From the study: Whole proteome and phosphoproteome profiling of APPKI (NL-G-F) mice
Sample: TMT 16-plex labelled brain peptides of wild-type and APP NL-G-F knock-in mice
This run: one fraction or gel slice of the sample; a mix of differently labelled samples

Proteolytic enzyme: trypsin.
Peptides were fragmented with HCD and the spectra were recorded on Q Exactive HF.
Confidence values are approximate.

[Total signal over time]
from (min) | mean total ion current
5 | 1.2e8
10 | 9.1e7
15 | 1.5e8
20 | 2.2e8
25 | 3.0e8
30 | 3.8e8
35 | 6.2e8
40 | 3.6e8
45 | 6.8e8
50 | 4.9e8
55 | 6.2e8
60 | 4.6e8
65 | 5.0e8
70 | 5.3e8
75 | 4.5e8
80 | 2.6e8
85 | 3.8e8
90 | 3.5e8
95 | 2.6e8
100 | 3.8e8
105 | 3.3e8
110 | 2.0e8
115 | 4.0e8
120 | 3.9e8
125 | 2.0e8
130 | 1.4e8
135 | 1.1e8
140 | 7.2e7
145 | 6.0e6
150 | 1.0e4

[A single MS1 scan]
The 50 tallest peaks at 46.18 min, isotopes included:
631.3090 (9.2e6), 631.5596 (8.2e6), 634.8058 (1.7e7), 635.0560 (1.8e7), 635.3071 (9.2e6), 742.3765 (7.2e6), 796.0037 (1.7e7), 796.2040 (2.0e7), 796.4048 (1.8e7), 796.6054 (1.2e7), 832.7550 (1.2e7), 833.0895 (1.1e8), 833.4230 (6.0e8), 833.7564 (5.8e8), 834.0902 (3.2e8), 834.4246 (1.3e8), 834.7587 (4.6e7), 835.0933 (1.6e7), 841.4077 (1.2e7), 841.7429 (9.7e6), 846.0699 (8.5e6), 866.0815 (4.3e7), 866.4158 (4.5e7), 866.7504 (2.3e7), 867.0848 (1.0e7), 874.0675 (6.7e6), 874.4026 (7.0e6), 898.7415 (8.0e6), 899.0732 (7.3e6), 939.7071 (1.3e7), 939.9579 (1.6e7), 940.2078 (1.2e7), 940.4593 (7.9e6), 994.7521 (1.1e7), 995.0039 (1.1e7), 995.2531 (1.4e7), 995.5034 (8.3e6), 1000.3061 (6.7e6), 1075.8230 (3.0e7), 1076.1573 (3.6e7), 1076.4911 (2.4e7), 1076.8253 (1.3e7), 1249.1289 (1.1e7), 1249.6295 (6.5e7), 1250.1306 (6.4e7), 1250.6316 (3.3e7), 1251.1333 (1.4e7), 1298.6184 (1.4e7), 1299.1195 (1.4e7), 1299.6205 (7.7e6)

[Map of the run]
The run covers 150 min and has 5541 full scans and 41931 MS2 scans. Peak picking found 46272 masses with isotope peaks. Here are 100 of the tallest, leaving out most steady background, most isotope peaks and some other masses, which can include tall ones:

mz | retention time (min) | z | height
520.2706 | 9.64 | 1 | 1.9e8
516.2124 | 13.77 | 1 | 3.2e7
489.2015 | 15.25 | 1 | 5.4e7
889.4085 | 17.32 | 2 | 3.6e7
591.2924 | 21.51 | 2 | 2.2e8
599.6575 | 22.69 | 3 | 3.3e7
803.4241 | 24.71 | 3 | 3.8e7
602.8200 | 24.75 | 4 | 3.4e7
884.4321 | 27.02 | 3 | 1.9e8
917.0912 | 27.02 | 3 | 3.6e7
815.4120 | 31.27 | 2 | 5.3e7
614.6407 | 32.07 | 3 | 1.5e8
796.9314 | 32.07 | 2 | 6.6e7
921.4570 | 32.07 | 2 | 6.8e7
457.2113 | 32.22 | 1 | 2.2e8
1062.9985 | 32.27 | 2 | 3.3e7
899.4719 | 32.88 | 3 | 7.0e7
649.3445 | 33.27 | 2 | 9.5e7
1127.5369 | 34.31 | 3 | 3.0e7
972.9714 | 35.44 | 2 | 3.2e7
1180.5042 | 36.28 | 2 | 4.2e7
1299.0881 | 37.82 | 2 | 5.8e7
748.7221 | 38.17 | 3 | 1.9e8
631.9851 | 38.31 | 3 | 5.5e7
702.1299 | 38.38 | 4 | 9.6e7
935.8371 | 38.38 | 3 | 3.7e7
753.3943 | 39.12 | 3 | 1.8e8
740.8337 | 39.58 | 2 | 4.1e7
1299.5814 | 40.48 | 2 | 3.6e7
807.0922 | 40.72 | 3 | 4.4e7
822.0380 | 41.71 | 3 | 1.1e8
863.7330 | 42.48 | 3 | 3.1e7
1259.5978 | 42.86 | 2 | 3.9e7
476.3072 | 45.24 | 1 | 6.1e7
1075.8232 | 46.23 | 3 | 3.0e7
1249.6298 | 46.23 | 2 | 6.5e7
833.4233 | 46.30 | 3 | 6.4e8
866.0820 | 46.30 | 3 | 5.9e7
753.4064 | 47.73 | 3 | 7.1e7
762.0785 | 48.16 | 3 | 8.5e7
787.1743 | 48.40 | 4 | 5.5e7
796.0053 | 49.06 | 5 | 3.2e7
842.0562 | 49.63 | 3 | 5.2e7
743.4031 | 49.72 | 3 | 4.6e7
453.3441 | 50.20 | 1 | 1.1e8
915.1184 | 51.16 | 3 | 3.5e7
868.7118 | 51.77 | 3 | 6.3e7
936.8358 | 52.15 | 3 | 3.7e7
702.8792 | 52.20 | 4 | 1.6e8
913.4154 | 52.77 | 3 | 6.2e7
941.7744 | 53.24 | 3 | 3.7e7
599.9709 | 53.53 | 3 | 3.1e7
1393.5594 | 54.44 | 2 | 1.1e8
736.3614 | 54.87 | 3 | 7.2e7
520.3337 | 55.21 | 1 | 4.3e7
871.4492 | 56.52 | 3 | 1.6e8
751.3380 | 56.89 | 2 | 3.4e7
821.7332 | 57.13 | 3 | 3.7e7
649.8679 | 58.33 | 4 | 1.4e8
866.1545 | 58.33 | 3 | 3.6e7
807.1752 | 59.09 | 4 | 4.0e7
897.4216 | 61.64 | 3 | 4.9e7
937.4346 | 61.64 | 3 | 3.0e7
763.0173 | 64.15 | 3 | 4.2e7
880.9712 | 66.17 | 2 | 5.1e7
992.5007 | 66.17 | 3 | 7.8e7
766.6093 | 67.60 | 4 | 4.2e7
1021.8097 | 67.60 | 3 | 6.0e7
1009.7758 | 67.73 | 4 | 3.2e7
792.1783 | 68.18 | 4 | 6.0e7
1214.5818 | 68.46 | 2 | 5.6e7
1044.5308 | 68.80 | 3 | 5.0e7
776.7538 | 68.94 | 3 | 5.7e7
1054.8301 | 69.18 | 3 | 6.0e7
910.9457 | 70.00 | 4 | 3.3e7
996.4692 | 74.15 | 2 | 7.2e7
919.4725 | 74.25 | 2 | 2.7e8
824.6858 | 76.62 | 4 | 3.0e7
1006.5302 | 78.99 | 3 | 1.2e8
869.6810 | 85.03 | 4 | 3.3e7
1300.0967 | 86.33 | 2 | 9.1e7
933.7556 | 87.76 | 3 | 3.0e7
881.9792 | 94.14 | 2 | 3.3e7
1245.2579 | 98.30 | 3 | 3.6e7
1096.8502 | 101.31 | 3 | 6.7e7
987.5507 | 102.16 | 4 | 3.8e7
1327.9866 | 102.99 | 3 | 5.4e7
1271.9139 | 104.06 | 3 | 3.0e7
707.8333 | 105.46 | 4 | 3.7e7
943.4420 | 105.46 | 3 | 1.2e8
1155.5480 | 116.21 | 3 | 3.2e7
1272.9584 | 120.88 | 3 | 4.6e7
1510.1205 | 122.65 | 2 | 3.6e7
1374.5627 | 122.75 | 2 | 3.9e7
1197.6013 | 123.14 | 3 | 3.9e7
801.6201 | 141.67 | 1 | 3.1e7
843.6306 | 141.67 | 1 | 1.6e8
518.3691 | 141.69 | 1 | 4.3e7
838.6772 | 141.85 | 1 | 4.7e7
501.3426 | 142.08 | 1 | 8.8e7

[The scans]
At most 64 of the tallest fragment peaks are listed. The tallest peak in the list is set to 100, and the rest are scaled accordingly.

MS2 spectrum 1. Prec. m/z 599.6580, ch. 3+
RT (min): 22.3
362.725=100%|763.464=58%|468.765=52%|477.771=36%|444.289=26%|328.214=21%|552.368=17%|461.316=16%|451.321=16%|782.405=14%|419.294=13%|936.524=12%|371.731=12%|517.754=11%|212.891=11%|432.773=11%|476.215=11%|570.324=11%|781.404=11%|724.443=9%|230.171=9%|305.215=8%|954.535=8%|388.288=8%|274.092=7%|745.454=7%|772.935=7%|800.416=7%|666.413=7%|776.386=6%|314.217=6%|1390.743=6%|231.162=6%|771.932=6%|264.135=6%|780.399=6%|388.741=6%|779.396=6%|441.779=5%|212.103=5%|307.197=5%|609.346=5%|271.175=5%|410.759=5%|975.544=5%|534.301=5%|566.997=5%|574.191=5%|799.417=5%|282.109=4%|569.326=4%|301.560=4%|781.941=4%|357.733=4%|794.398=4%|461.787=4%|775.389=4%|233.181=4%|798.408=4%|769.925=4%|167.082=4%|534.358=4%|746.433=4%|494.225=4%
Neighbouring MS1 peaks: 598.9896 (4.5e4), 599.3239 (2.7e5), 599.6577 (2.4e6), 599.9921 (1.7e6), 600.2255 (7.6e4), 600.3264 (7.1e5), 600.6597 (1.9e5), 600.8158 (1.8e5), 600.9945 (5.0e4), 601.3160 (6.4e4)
Candidate: [TMTpro]-RPPS[Phospho]PDPNTK[TMTpro]
P(correct): 0.99
Interpreted peaks: 212.103 -> int(PN) | 231.162 -> b1++ | 271.175 -> b2-NH3++ | 305.215 -> whole tag | 328.214 -> b3++ | 362.725 -> b4-H3PO4++ | 451.321 -> y1 | 461.316 -> b1 | 468.765 -> b6-H3PO4++ | 517.754 -> b6++ | 534.358 -> y2-H2O | 552.368 -> y2 | 566.997 -> parent-H3PO4+++ | 574.191 -> int(PPS[Phospho]PD) | 666.413 -> y3 | 724.443 -> b4-H3PO4 | 745.454 -> y4-H2O | 746.433 -> y4-NH3 | 763.464 -> y4 | 936.524 -> b6-H3PO4 | 975.544 -> y6

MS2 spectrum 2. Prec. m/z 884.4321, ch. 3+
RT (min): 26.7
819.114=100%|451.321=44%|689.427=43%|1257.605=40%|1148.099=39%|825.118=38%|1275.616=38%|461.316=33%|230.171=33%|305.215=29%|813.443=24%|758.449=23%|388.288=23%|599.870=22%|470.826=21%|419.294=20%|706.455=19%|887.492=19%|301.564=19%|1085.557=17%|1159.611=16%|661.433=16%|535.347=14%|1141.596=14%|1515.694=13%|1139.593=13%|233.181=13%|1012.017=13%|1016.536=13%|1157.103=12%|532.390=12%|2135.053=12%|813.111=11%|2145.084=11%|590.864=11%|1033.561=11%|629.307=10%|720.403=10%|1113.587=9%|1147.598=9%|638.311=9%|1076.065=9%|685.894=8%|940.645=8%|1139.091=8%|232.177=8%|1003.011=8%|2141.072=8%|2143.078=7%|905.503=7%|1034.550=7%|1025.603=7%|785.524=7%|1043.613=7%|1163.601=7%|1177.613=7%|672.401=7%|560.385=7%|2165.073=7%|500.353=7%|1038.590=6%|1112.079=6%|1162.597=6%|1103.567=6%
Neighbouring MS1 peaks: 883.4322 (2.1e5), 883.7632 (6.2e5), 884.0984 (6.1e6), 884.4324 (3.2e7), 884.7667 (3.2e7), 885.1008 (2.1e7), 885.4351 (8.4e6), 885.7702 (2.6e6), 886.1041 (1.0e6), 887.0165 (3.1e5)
Candidate: [TMTpro]-RVES[Phospho]EES[Phospho]GDEEGK[TMTpro]K[TMTpro]
P(correct): 0.99
Interpreted peaks: 305.215 -> whole tag | 451.321 -> y1 | 461.316 -> b1 | 470.826 -> y3++ | 532.390 -> a2 | 535.347 -> y4++ | 560.385 -> b2 | 590.864 -> y5-H2O++ | 599.870 -> y5++ | 661.433 -> a3 | 672.401 -> b3-NH3 | 685.894 -> y7++ | 689.427 -> b3 | 720.403 -> y8-H3PO4++ | 758.449 -> b4-H3PO4 | 887.492 -> b5-H3PO4 | 940.645 -> y3 | 1016.536 -> b6-H3PO4

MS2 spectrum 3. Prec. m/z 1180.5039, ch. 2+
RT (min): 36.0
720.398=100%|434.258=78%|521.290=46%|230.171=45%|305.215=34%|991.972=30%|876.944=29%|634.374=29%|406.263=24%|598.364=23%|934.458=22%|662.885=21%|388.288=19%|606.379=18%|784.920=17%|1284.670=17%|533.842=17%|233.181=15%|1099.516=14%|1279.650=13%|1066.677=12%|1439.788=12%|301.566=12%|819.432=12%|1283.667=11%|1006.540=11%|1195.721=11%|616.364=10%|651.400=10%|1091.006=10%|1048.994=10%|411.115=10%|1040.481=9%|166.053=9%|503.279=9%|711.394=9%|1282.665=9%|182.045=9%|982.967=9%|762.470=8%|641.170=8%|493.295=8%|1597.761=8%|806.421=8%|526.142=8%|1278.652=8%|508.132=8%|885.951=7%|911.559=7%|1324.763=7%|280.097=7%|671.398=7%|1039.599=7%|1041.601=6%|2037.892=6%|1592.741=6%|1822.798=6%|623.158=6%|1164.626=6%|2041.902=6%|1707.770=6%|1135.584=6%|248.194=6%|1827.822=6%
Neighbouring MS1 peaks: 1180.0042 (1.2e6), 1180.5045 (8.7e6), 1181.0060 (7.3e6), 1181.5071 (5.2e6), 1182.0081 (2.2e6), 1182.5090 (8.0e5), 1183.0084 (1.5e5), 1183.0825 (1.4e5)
Candidate: [TMTpro]-ESLK[TMTpro]EEDES[Phospho]DDDNM[Oxidation]
P(correct): 0.99
Interpreted peaks: 166.053 -> y1 | 280.097 -> y2 | 305.215 -> whole tag | 406.263 -> a1 | 434.258 -> b1 | 493.295 -> a2 | 503.279 -> b2-H2O | 521.290 -> b2 | 606.379 -> a3 | 616.364 -> b3-H2O | 634.374 -> b3 | 711.394 -> b7-H2O++ | 720.398 -> b7++ | 762.470 -> int(SLK[TMTpro]E) | 784.920 -> b8++ | 806.421 -> int(K[TMTpro]EED) | 819.432 -> b9-H3PO4++ | 876.944 -> b10-H3PO4++ | 934.458 -> b11-H3PO4++ | 991.972 -> b12-H3PO4++ | 1048.994 -> b13-H3PO4++ | 1066.677 -> b4 | 1195.721 -> b5 | 1324.763 -> b6 | 1439.788 -> b7

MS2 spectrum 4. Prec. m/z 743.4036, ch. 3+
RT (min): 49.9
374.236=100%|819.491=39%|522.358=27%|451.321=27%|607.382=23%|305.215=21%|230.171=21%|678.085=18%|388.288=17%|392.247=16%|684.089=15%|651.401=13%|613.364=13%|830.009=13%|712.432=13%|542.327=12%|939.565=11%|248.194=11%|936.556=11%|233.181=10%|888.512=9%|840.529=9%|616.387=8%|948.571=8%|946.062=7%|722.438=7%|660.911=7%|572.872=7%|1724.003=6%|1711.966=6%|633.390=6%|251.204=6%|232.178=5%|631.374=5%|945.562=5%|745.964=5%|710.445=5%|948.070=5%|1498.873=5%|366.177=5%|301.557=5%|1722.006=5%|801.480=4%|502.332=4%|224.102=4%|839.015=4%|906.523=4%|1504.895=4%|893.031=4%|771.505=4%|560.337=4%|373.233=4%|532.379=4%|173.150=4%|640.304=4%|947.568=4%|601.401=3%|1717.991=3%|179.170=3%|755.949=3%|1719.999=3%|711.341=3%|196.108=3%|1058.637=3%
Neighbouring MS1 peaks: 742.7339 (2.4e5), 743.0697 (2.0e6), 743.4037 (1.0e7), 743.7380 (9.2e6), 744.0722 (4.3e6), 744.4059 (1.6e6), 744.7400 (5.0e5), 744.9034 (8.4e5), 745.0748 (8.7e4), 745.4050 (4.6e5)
Candidate: [TMTpro]-S[Phospho]PAAVK[TMTpro]S[Phospho]PAEAK[TMTpro]
P(correct): 0.99
Interpreted peaks: 305.215 -> whole tag | 451.321 -> y1 | 522.358 -> y2 | 542.327 -> b3-H3PO4 | 572.872 -> b6-H3PO4++ | 613.364 -> b4-H3PO4 | 633.390 -> y3-H2O | 640.304 -> b3 | 651.401 -> y3 | 660.911 -> y7-H3PO4++ | 710.445 -> y8-H3PO4++ | 711.341 -> b4 | 712.432 -> b5-H3PO4 | 722.438 -> y4 | 745.964 -> y9-H3PO4++ | 771.505 -> int(PAAVK[TMTpro]) | 801.480 -> y5-H2O | 819.491 -> y5 | 830.009 -> y11-H3PO4++ | 888.512 -> y6-H3PO4

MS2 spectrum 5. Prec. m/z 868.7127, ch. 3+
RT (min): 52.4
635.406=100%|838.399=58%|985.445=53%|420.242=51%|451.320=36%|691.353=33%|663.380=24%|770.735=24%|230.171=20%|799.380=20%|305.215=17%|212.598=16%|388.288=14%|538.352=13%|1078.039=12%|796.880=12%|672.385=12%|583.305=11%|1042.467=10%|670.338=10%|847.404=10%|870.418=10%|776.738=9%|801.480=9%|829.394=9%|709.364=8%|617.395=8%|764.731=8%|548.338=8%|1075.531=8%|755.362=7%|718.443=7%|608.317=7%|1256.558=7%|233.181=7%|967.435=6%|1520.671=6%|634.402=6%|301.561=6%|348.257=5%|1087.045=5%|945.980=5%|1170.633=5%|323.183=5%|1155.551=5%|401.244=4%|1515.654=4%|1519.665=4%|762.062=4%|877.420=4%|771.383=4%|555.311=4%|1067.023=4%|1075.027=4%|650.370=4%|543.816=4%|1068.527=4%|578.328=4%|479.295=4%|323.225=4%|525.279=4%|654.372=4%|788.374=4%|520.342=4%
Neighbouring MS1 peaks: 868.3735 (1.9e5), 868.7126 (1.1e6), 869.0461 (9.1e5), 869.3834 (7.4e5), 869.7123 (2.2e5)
Candidate: [TMTpro]-DYSEADGLS[Phospho]ERT[Phospho]T[Phospho]PSK[TMTpro]
P(correct): 0.95
Interpreted peaks: 305.215 -> whole tag | 420.242 -> b1 | 451.320 -> y1 | 520.342 -> y2-H2O | 538.352 -> y2 | 555.311 -> a2 | 583.305 -> b2 | 617.395 -> y3-H2O | 635.406 -> y3 | 670.338 -> b3 | 718.443 -> y4-H3PO4 | 755.362 -> b11-H3PO4++ | 771.383 -> a4 | 799.380 -> b4 | 870.418 -> b5 | 967.435 -> b6-H2O | 985.445 -> b6 | 1042.467 -> b7 | 1155.551 -> b8

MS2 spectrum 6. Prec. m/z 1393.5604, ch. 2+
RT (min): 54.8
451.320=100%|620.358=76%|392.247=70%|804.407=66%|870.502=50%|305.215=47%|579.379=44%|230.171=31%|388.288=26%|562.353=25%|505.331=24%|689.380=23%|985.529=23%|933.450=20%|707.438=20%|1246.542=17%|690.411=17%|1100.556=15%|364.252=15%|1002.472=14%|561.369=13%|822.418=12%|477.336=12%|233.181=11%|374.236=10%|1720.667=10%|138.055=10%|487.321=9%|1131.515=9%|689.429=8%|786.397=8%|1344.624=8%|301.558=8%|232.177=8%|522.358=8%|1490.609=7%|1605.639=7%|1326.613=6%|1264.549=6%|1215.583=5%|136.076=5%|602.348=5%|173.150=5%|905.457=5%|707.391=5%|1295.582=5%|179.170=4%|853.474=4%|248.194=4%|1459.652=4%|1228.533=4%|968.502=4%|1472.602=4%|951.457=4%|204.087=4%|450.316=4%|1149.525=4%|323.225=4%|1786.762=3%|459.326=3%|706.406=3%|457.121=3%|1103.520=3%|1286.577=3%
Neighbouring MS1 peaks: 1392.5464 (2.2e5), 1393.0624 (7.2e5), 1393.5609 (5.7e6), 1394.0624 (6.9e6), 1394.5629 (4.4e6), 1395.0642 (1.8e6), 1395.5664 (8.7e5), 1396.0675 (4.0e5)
Candidate: [TMTpro]-SLDS[Phospho]DES[Phospho]EDEDDDYQQK[TMTpro]
P(correct): 0.99
Interpreted peaks: 136.076 -> Imm-Y | 305.215 -> whole tag | 364.252 -> a1 | 392.247 -> b1 | 451.320 -> y1 | 477.336 -> a2 | 487.321 -> b2-H2O | 505.331 -> b2 | 561.369 -> y2-H2O | 562.353 -> y2-NH3 | 579.379 -> y2 | 602.348 -> b3-H2O | 620.358 -> b3 | 689.380 -> b4-H3PO4 | 689.429 -> y3-H2O | 690.411 -> y3-NH3 | 707.438 -> y3 | 804.407 -> b5-H3PO4 | 853.474 -> y4-NH3 | 870.502 -> y4 | 933.450 -> b6-H3PO4 | 968.502 -> y5-NH3 | 985.529 -> y5 | 1100.556 -> y6 | 1215.583 -> y7 | 1326.613 -> y8-H2O | 1344.624 -> y8 | 1459.652 -> y9 | 1786.762 -> y12-H3PO4

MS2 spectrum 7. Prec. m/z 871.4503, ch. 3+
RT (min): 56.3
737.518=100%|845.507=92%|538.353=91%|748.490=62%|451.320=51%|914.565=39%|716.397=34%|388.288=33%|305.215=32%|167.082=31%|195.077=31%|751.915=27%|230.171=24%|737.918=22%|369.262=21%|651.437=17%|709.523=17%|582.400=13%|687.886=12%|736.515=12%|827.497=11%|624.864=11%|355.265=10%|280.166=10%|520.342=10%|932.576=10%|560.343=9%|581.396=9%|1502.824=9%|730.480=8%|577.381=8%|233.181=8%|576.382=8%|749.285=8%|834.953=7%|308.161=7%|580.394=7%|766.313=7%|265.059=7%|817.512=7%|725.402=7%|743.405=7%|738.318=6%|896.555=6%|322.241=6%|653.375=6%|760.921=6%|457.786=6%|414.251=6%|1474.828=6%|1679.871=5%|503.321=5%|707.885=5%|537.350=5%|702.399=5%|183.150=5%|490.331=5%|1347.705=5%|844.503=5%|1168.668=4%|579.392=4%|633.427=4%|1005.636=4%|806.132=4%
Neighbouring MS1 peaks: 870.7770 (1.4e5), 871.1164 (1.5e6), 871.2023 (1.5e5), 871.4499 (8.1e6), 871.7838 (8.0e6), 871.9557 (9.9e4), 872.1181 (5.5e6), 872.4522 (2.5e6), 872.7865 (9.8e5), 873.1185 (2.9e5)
Candidate: [TMTpro]-K[TMTpro]PGNNEGS[Phospho]GAPS[Phospho]PLSK[TMTpro]
P(correct): 0.99
Interpreted peaks: 265.059 -> int(PS[Phospho]) | 305.215 -> whole tag | 369.262 -> b1++ | 451.320 -> y1 | 457.786 -> y6-H3PO4++ | 503.321 -> b4++ | 520.342 -> y2-H2O | 538.353 -> y2 | 560.343 -> b5++ | 624.864 -> b6++ | 633.427 -> y3-H2O | 651.437 -> y3 | 653.375 -> b7++ | 687.886 -> b8-H3PO4++ | 709.523 -> a1 | 716.397 -> b9-H3PO4++ | 730.480 -> y4-H2O | 737.518 -> b1 | 748.490 -> y4 | 751.915 -> b10-H3PO4++ | 817.512 -> y5-H3PO4 | 914.565 -> y6-H3PO4 | 1005.636 -> b4 | 1502.824 -> b10-H3PO4

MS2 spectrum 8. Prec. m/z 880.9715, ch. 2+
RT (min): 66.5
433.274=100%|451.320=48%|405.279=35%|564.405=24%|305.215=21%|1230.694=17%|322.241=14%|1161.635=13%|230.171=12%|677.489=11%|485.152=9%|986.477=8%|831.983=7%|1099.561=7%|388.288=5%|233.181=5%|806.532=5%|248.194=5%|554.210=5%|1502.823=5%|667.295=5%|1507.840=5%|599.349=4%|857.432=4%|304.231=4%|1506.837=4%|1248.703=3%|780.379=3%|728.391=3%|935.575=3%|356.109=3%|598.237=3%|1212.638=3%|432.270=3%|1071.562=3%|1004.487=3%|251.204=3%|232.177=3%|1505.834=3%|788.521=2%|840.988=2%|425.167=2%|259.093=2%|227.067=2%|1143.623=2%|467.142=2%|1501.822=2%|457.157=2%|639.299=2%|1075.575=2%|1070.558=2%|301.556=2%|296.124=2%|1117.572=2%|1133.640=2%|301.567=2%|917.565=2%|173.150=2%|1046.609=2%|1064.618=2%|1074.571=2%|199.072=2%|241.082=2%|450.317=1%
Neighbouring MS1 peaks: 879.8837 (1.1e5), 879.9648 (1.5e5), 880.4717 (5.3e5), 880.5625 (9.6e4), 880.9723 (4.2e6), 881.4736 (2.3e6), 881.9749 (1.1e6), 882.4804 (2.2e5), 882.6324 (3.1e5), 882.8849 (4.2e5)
Candidate: [TMTpro]-QPS[Phospho]EEEIIK[TMTpro]
P(correct): 0.99
Interpreted peaks: 241.082 -> int(EE-H2O) | 259.093 -> int(EE) | 305.215 -> whole tag | 405.279 -> a1 | 433.274 -> b1 | 451.320 -> y1 | 564.405 -> y2 | 599.349 -> b3-H3PO4 | 677.489 -> y3 | 728.391 -> b4-H3PO4 | 788.521 -> y4-H2O | 806.532 -> y4 | 831.983 -> parent-H3PO4++ | 857.432 -> b5-H3PO4 | 917.565 -> y5-H2O | 935.575 -> y5 | 986.477 -> b6-H3PO4 | 1046.609 -> y6-H2O | 1064.618 -> y6 | 1099.561 -> b7-H3PO4 | 1133.640 -> y7-H3PO4 | 1212.638 -> b8-H3PO4 | 1230.694 -> y8-H3PO4

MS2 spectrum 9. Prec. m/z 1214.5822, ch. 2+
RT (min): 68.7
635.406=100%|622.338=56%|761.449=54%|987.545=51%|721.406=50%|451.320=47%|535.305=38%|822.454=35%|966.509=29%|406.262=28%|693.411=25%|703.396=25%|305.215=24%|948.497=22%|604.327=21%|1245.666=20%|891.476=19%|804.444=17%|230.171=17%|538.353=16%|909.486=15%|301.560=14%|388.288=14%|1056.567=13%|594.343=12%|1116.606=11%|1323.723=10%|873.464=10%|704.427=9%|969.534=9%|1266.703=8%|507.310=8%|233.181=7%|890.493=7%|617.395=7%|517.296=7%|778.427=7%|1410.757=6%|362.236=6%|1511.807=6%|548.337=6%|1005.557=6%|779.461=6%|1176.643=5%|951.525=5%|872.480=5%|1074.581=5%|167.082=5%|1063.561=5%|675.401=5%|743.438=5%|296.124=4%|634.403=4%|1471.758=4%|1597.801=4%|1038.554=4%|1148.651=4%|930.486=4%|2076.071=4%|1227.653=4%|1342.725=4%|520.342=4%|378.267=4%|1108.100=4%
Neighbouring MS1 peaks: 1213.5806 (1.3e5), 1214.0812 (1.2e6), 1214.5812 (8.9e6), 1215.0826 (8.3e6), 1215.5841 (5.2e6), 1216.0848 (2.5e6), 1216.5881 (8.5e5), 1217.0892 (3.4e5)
Candidate: [TMTpro]-TESVTSGPLS[Phospho]PEGS[Phospho]PSK[TMTpro]
P(correct): 0.99
Interpreted peaks: 305.215 -> whole tag | 378.267 -> a1 | 406.262 -> b1 | 451.320 -> y1 | 507.310 -> a2 | 517.296 -> b2-H2O | 520.342 -> y2-H2O | 535.305 -> b2 | 538.353 -> y2 | 594.343 -> a3 | 604.327 -> b3-H2O | 617.395 -> y3-H2O | 622.338 -> b3 | 635.406 -> y3 | 693.411 -> a4 | 703.396 -> b4-H2O | 704.427 -> y4-H3PO4 | 721.406 -> b4 | 761.449 -> y5-H3PO4 | 804.444 -> b5-H2O | 822.454 -> b5 | 890.493 -> y6-H3PO4 | 891.476 -> b6-H2O | 909.486 -> b6 | 948.497 -> b7-H2O | 966.509 -> b7 | 987.545 -> y7-H3PO4 | 1063.561 -> b8 | 1148.651 -> a9 | 1176.643 -> b9 | 1245.666 -> b10-H3PO4 | 1342.725 -> b11-H3PO4 | 1471.758 -> b12-H3PO4

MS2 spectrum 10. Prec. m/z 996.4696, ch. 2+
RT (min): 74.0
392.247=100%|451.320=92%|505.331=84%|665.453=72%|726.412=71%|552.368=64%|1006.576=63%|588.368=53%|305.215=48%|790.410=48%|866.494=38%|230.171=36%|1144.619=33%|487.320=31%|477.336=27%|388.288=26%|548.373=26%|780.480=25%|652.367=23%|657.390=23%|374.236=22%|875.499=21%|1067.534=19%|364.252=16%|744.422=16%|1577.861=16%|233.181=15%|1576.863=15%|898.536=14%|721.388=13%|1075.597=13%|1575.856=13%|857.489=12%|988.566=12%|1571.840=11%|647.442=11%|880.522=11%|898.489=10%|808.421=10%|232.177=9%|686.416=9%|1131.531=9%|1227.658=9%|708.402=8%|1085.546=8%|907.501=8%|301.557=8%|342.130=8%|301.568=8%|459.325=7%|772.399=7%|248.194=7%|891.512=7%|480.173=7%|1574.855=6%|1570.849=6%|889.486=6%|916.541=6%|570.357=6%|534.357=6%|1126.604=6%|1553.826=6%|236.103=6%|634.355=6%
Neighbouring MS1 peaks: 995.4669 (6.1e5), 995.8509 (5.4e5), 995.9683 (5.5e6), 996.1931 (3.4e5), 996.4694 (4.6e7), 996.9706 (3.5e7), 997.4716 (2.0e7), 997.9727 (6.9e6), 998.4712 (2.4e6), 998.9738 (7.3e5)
Candidate: [TMTpro]-SLM[Oxidation]S[Phospho]S[Phospho]PEDLTK[TMTpro]
P(correct): 0.99
Interpreted peaks: 305.215 -> whole tag | 342.130 -> int(PED) | 364.252 -> a1 | 392.247 -> b1 | 451.320 -> y1 | 477.336 -> a2 | 487.320 -> b2-H2O | 505.331 -> b2 | 534.357 -> y2-H2O | 552.368 -> y2 | 588.368 -> b3-CH4SO | 634.355 -> b3-H2O | 647.442 -> y3-H2O | 652.367 -> b3 | 665.453 -> y3 | 721.388 -> b4-H3PO4 | 780.480 -> y4 | 891.512 -> y5-H2O | 988.566 -> y6-H2O | 1006.576 -> y6 | 1075.597 -> y7-H3PO4

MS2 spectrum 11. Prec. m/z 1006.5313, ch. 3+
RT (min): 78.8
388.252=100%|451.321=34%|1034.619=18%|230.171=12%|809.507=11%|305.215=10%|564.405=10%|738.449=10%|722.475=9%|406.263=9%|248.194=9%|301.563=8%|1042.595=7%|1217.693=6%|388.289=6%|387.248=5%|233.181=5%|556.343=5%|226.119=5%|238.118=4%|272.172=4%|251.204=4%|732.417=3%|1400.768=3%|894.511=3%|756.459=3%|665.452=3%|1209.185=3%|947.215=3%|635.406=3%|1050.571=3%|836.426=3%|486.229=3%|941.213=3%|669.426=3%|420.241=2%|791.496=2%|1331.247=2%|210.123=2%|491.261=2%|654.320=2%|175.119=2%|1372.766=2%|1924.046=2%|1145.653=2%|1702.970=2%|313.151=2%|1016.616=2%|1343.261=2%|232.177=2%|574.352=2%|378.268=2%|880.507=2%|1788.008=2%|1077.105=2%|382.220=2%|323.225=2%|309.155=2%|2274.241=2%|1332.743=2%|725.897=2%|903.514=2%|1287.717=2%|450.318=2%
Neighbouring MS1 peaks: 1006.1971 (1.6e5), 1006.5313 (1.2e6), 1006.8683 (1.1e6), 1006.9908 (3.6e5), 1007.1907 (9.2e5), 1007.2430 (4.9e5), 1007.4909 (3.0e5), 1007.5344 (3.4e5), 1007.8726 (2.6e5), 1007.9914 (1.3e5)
Candidate: [TMTpro]-T[Phospho]PALS[Phospho]PQRPLTTQQPQSGTLK[TMTpro]
P(correct): 0.95
Interpreted peaks: 305.215 -> whole tag | 313.151 -> int(PQS) | 382.220 -> int(PQR) | 451.321 -> y1 | 486.229 -> b1 | 556.343 -> b3-H3PO4 | 564.405 -> y2 | 654.320 -> b3 | 665.452 -> y3 | 669.426 -> b4-H3PO4 | 722.475 -> y4 | 791.496 -> y5-H2O | 809.507 -> y5 | 836.426 -> b5-H3PO4 | 1016.616 -> y7-H2O | 1034.619 -> y7 | 1042.595 -> y16++ | 1077.105 -> y17-H3PO4++ | 1145.653 -> y8-NH3 | 1217.693 -> y20-H3PO4++ | 1702.970 -> y13

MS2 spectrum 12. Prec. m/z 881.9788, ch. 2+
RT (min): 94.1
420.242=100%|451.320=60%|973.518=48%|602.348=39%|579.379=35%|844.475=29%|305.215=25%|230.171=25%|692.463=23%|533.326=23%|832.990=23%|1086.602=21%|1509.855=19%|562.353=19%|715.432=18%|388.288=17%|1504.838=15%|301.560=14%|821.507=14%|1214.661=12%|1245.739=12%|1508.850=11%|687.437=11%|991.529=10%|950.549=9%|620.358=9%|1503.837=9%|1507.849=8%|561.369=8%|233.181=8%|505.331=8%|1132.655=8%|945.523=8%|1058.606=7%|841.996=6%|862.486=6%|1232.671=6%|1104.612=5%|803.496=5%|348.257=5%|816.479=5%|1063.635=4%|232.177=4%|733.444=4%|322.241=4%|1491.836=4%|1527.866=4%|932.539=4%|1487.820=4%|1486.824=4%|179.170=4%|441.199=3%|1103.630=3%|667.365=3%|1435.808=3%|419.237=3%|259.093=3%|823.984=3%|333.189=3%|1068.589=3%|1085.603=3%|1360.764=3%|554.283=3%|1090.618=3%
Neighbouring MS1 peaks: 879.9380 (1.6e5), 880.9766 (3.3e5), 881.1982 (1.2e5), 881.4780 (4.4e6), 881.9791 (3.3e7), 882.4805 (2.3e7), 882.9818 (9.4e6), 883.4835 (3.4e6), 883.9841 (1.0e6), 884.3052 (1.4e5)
Candidate: [TMTpro]-DLS[Phospho]LEEIQK[TMTpro]
P(correct): 0.99
Interpreted peaks: 259.093 -> int(EE) | 305.215 -> whole tag | 420.242 -> b1 | 451.320 -> y1 | 505.331 -> a2 | 533.326 -> b2 | 561.369 -> y2-H2O | 562.353 -> y2-NH3 | 579.379 -> y2 | 602.348 -> b3-H3PO4 | 692.463 -> y3 | 715.432 -> b4-H3PO4 | 803.496 -> y4-H2O | 821.507 -> y4 | 832.990 -> parent-H3PO4++ | 844.475 -> b5-H3PO4 | 932.539 -> y5-H2O | 950.549 -> y5 | 973.518 -> b6-H3PO4 | 1063.635 -> y6 | 1086.602 -> b7-H3PO4 | 1132.655 -> y7-H3PO4 | 1214.661 -> b8-H3PO4 | 1245.739 -> y8-H3PO4

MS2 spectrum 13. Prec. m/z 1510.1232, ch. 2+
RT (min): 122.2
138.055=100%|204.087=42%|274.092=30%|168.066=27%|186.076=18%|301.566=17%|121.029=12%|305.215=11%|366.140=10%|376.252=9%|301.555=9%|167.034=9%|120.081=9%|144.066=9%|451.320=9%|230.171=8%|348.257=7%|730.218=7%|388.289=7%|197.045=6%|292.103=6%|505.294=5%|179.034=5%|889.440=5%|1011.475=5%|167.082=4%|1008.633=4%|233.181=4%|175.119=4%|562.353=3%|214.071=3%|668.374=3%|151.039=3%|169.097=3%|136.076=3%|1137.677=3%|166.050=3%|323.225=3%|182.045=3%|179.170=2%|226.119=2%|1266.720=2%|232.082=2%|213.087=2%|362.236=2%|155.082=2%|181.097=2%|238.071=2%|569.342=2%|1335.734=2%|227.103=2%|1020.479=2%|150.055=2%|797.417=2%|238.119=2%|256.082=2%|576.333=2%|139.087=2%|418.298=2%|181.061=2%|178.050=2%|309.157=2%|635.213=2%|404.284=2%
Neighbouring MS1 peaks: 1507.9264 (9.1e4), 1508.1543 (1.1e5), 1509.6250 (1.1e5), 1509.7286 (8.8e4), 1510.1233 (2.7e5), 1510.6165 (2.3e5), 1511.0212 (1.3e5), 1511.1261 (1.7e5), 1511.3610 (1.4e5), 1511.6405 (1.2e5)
Candidate: [TMTpro]-AEAK[TMTpro]EES[Phospho]EES[Phospho]DEDM[Oxidation]GFGLFD
P(correct): 0.90
Interpreted peaks: 120.081 -> Imm-F | 305.215 -> whole tag | 348.257 -> a1 | 376.252 -> b1 | 505.294 -> b2 | 576.333 -> b3 | 1008.633 -> b4 | 1137.677 -> b5 | 1266.720 -> b6 | 1335.734 -> b7-H3PO4

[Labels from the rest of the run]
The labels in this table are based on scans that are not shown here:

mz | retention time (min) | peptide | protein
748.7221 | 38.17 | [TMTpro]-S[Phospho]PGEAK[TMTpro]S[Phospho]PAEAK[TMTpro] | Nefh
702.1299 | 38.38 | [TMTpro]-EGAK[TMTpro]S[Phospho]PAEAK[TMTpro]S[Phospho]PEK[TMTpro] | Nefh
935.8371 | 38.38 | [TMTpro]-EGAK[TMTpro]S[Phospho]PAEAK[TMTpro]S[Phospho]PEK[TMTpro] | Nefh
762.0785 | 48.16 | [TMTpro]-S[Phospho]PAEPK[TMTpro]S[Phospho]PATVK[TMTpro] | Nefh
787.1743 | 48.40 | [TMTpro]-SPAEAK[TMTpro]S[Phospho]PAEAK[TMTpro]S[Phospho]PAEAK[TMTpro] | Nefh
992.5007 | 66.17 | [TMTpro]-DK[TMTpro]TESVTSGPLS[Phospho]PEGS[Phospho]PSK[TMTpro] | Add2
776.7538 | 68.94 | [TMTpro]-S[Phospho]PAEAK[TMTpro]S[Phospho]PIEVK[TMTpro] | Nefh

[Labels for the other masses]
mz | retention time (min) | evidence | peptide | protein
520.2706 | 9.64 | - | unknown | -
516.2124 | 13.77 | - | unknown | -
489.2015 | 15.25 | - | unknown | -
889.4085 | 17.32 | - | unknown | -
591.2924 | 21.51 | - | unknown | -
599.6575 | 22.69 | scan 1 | [TMTpro]-RPPS[Phospho]PDPNTK[TMTpro] | Sptbn1
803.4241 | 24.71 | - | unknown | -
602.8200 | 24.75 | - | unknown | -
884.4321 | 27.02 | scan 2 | [TMTpro]-RVES[Phospho]EES[Phospho]GDEEGK[TMTpro]K[TMTpro] | Ppp1r7
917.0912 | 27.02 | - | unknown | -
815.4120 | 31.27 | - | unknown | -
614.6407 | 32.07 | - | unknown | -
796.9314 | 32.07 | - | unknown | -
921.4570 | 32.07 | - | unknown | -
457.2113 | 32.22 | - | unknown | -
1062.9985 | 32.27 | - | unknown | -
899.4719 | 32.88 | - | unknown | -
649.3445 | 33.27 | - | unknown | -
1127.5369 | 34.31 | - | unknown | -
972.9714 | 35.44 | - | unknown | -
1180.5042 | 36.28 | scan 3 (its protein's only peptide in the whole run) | [TMTpro]-ESLK[TMTpro]EEDES[Phospho]DDDNM[Oxidation] | Psma3 (rests on one peptide)
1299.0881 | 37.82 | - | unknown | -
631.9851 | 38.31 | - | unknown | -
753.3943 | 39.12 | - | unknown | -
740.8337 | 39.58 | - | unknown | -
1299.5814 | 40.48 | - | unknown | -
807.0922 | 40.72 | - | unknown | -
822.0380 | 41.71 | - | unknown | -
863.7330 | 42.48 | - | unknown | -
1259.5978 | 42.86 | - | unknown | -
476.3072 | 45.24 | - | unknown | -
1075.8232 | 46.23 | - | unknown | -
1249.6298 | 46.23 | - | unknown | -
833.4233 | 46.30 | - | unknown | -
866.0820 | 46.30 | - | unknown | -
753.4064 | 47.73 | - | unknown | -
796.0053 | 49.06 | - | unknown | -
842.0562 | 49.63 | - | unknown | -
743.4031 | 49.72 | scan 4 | [TMTpro]-S[Phospho]PAAVK[TMTpro]S[Phospho]PAEAK[TMTpro] | Nefh
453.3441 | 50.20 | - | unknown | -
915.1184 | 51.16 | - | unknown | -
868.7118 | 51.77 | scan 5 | [TMTpro]-DYSEADGLS[Phospho]ERT[Phospho]T[Phospho]PSK[TMTpro] | Epb41l1
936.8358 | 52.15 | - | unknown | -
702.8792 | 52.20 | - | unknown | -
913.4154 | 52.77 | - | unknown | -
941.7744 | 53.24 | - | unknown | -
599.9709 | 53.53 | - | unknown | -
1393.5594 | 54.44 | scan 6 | [TMTpro]-SLDS[Phospho]DES[Phospho]EDEDDDYQQK[TMTpro] | Pdap1
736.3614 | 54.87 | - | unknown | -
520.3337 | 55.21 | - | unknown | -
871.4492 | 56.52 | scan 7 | [TMTpro]-K[TMTpro]PGNNEGS[Phospho]GAPS[Phospho]PLSK[TMTpro] | Snap91
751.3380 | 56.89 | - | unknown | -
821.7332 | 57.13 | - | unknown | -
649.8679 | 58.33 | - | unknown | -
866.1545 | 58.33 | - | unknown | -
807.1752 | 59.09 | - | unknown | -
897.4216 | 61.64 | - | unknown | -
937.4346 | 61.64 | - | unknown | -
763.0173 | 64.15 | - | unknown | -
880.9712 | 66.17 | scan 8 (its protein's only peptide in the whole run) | [TMTpro]-QPS[Phospho]EEEIIK[TMTpro] | Pea15 (rests on one peptide)
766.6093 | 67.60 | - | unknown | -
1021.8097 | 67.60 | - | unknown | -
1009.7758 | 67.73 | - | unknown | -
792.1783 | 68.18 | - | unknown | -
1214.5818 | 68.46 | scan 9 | [TMTpro]-TESVTSGPLS[Phospho]PEGS[Phospho]PSK[TMTpro] | Add2
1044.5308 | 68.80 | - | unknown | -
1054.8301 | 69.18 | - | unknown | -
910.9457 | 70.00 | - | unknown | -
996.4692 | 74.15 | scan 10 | [TMTpro]-SLM[Oxidation]S[Phospho]S[Phospho]PEDLTK[TMTpro] | Map1b
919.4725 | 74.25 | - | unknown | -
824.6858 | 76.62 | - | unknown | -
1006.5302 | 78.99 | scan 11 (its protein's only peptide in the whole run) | [TMTpro]-T[Phospho]PALS[Phospho]PQRPLTTQQPQSGTLK[TMTpro] | Syn2 (rests on one peptide)
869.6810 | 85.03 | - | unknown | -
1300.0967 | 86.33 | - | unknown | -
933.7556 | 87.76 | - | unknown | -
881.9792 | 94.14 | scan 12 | [TMTpro]-DLS[Phospho]LEEIQK[TMTpro] | Stmn1 (or a close relative)
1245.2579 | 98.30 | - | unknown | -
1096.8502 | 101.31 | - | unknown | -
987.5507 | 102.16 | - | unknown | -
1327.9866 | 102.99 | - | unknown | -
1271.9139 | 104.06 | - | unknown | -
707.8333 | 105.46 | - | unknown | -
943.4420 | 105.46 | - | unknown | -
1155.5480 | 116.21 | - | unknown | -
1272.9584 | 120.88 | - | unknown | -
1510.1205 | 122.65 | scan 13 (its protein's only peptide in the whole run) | [TMTpro]-AEAK[TMTpro]EES[Phospho]EES[Phospho]DEDM[Oxidation]GFGLFD | Rplp0 (rests on one peptide)
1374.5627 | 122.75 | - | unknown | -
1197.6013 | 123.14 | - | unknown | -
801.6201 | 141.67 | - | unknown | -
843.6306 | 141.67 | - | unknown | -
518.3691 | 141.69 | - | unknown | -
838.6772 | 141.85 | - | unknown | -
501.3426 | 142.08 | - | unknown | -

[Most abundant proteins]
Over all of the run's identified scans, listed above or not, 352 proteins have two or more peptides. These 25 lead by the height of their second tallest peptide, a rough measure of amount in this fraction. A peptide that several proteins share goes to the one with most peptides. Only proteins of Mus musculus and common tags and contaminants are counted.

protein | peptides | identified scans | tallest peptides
Neurofilament heavy polypeptide (Nefh, P19246) | 22 | 49 | 1.9e8 9.6e7 8.5e7
Beta-adducin (Add2, Q9QYB8) | 7 | 21 | 7.8e7 5.6e7 2.7e6
Protein phosphatase 1 regulatory subunit 7 (Ppp1r7, Q3UM45) | 4 | 24 | 1.9e8 2.4e7 3.0e5
Ankyrin-2 (Ank2, Q8C8R3) | 15 | 32 | 2.4e7 2.1e7 3.3e6
Microtubule-associated protein 1A (Map1a, Q9QYR6) | 24 | 67 | 2.2e7 1.8e7 4.6e6
Microtubule-associated protein 2 (Map2, P20357) | 17 | 47 | 5.5e7 1.4e7 6.5e6
Calnexin (Canx, P35564) | 3 | 18 | 1.0e8 1.3e7 0
Anion exchange protein (Slc4a4, E9Q8N8) | 5 | 17 | 1.3e7 1.1e7 5.9e5
Serine/arginine repetitive matrix protein 1 (Srrm1, Q52KI8) | 13 | 51 | 2.7e7 1.0e7 4.1e6
EF-hand domain-containing protein D2 (Efhd2, Q9D8Y0) | 4 | 14 | 2.4e7 9.0e6 4.6e6
Serine/arginine repetitive matrix protein 2 (Srrm2, Q8BTI8) | 32 | 66 | 1.3e7 8.2e6 7.3e6
Microtubule-associated protein tau (Mapt, P10637) | 15 | 69 | 3.6e7 7.5e6 2.2e6
Alpha-adducin (Add1, Q9QYC0) | 6 | 18 | 2.0e7 7.3e6 0
Microtubule-associated protein 1B (Map1b, P14873) | 20 | 83 | 7.2e7 6.9e6 5.7e6
Serine/threonine-protein kinase PRP4 homolog (Prp4k, Q61136) | 2 | 3 | 1.5e7 6.8e6
Traf2 and NCK-interacting protein kinase (Tnik, P83510) | 5 | 12 | 8.5e6 6.5e6 2.2e6
Nuclear ubiquitous casein and cyclin-dependent kinase substrate 1 (Nucks1, Q80XU3) | 7 | 15 | 8.7e6 6.4e6 1.9e6
Spectrin beta chain, non-erythrocytic 1 (Sptbn1, Q62261) | 6 | 19 | 3.3e7 6.3e6 3.8e6
Myc box-dependent-interacting protein 1 (Bin1, O08539) | 3 | 13 | 1.2e7 5.6e6 2.7e5
Neural cell adhesion molecule 1 (Ncam1, P13595) | 5 | 14 | 5.2e6 4.3e6 2.9e6
Potassium voltage-gated channel subfamily A member 2 (Kcna2, P63141) | 3 | 8 | 1.4e7 4.3e6 3.9e5
SH3-containing GRB2-like protein 3-interacting protein 1 (Sgip1, Q8VD37) | 10 | 26 | 1.6e7 4.1e6 3.2e6
Myelin basic protein (Mbp, P04370) | 5 | 14 | 2.5e7 3.8e6 4.3e5
Erythrocyte membrane protein band 4.1 like 1 (Epb41l1, E9PV14) | 11 | 41 | 6.3e7 3.6e6 1.9e6
Stathmin (Stmn1, P54227) | 6 | 16 | 3.3e7 3.5e6 2.0e6